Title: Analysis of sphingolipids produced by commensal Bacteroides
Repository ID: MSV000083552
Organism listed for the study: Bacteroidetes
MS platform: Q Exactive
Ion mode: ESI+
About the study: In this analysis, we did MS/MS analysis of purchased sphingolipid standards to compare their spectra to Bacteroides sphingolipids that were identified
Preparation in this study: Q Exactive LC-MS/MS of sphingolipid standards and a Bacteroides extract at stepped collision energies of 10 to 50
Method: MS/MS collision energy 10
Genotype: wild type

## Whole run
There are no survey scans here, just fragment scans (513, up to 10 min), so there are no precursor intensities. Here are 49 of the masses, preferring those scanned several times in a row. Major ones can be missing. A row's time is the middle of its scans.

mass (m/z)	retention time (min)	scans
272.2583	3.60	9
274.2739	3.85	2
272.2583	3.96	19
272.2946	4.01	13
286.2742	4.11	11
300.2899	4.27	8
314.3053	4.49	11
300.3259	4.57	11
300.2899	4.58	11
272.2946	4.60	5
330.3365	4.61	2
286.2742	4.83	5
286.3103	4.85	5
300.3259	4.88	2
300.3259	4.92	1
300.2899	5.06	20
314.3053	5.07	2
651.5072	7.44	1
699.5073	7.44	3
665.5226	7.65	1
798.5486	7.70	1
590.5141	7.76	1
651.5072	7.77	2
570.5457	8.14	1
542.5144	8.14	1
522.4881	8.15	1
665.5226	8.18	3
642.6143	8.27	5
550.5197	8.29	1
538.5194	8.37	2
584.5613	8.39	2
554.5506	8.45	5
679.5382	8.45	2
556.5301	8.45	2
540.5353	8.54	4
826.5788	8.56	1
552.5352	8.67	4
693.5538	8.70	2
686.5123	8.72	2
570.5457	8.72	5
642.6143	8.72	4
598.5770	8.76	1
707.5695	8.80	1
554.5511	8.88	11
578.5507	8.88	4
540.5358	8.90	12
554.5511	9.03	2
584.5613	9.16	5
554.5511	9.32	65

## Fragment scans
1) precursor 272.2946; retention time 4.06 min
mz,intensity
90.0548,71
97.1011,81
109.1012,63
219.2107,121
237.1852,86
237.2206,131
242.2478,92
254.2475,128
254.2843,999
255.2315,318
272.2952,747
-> Ion C17H38NO+, likely [M+H]+ of C17H37NO; structure open. (p = 0.83).
Chance of each structure for C17H37NO [M+H]+: 1-desoxymethylsphinganine (m17:0), CCCCCCCCCCCCCCCC(O)CN 0.49; not listed 0.51
Peaks: 97.1011 C7H13+; 109.1012 C8H13+; 242.2478 C15H32NO+; 254.2843 C17H36N+; 272.2952 precursor

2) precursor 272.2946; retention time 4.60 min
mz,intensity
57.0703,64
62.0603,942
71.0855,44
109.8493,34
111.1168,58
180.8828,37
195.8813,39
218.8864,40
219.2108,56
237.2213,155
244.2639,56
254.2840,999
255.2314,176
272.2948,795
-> Ion C17H38NO+, likely [M+H]+ of C17H37NO; structure open. (p = 0.98).
Chance of each structure for C17H37NO [M+H]+: CCCCCCCCCCCCCC(C)NCCO (in silico) 0.10; 1-(pentadecan-2-ylamino)ethanol, CCCCCCCCCCCCCC(C)NC(C)O 0.03; not listed 0.87
Peaks: 57.0703 C4H9+; 62.0603 C2H8NO+; 71.0855 C5H11+; 111.1168 C8H15+; 244.2639 C15H34NO+; 254.2840 C17H36N+; 272.2948 precursor

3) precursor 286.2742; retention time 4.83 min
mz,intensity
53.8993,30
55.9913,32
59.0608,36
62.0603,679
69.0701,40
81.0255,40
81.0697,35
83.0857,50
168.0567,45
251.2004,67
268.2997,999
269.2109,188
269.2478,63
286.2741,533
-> Lipid: NAE 15:0 (C17H35NO2, [M+H]+).
Peaks: 62.0603 C2H8NO+; 83.0857 C6H11+; 269.2478 C17H33O2+; 286.2741 precursor

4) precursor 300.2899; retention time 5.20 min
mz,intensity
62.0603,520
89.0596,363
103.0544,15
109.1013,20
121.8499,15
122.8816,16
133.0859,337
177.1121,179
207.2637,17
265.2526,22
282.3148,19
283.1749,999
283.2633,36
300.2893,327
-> N-acylethanolamine; NAE 16:0; C18H37NO2; [M+H]+. Branching and the place of the chain on the backbone are not determined.
Peaks: 62.0603 C2H8NO+; 300.2893 precursor

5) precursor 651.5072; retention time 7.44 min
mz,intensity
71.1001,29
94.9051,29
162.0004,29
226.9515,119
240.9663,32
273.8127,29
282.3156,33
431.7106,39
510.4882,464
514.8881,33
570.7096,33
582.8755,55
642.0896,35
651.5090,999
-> A weak lead: PE-Cer 32:0;O3, C34H71N2O7P, [M+H]+. (p = 0.53).
Peaks: 282.3156 C19H40N+; 510.4882 C32H64NO3+; 651.5090 precursor

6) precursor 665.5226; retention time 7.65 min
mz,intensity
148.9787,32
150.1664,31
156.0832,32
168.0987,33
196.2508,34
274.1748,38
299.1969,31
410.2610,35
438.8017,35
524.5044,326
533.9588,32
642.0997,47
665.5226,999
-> A weak lead: PE-Cer 33:0;O3, C35H73N2O7P, [M+H]+. (p = 0.53).
Peaks: 299.1969 C15H27N2O4+; 524.5044 C33H66NO3+; 665.5226 precursor

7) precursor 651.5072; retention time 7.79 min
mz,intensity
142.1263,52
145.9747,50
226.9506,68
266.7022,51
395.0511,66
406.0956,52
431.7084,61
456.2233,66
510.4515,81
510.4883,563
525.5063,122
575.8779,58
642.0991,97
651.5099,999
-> A weak lead: PE-Cer 32:0;O3, C34H71N2O7P, [M+H]+. (p = 0.53).
Peaks: 510.4515 C31H60NO4+; 510.4883 C32H64NO3+; 651.5099 precursor

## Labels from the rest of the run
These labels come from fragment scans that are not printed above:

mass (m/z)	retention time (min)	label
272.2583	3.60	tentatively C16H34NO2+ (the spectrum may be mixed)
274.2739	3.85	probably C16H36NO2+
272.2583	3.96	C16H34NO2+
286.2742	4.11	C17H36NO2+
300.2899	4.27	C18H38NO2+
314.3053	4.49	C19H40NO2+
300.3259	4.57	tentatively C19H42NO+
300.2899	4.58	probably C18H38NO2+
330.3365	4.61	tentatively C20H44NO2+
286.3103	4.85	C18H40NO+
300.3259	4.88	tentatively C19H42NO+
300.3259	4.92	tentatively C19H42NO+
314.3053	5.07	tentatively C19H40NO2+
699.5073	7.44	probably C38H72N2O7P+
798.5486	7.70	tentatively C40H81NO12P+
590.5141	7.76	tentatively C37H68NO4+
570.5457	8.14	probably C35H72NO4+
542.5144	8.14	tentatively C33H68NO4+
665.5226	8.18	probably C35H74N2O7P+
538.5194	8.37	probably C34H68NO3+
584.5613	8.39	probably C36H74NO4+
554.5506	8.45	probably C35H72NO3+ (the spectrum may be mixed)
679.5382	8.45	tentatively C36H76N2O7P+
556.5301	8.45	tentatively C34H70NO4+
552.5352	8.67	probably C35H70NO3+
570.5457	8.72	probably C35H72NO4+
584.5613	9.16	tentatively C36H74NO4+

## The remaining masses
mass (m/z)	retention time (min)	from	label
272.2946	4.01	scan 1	probably C17H37NO [M+H]+
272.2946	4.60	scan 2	probably C17H37NO [M+H]+
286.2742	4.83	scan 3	NAE 15:0, C17H35NO2 [M+H]+
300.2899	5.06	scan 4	NAE 16:0, C18H37NO2 [M+H]+
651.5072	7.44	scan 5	tentatively PE-Cer 32:0;O3, C34H71N2O7P [M+H]+
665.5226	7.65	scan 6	tentatively PE-Cer 33:0;O3, C35H73N2O7P [M+H]+
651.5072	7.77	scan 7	tentatively PE-Cer 32:0;O3, C34H71N2O7P [M+H]+
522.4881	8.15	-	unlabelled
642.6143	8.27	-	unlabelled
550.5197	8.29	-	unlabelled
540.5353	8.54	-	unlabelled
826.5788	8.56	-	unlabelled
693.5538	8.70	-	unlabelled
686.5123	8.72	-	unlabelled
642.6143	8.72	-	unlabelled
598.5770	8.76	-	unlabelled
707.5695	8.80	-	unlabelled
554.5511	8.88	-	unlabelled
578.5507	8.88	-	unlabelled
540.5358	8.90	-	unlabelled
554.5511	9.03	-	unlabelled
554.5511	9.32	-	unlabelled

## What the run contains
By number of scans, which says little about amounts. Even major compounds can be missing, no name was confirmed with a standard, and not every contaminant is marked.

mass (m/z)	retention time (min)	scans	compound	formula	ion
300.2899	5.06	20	NAE 16:0	C18H37NO2	[M+H]+
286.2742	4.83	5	NAE 15:0	C17H35NO2	[M+H]+
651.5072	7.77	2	tentatively PE-Cer 32:0;O3	C34H71N2O7P	[M+H]+
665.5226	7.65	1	tentatively PE-Cer 33:0;O3	C35H73N2O7P	[M+H]+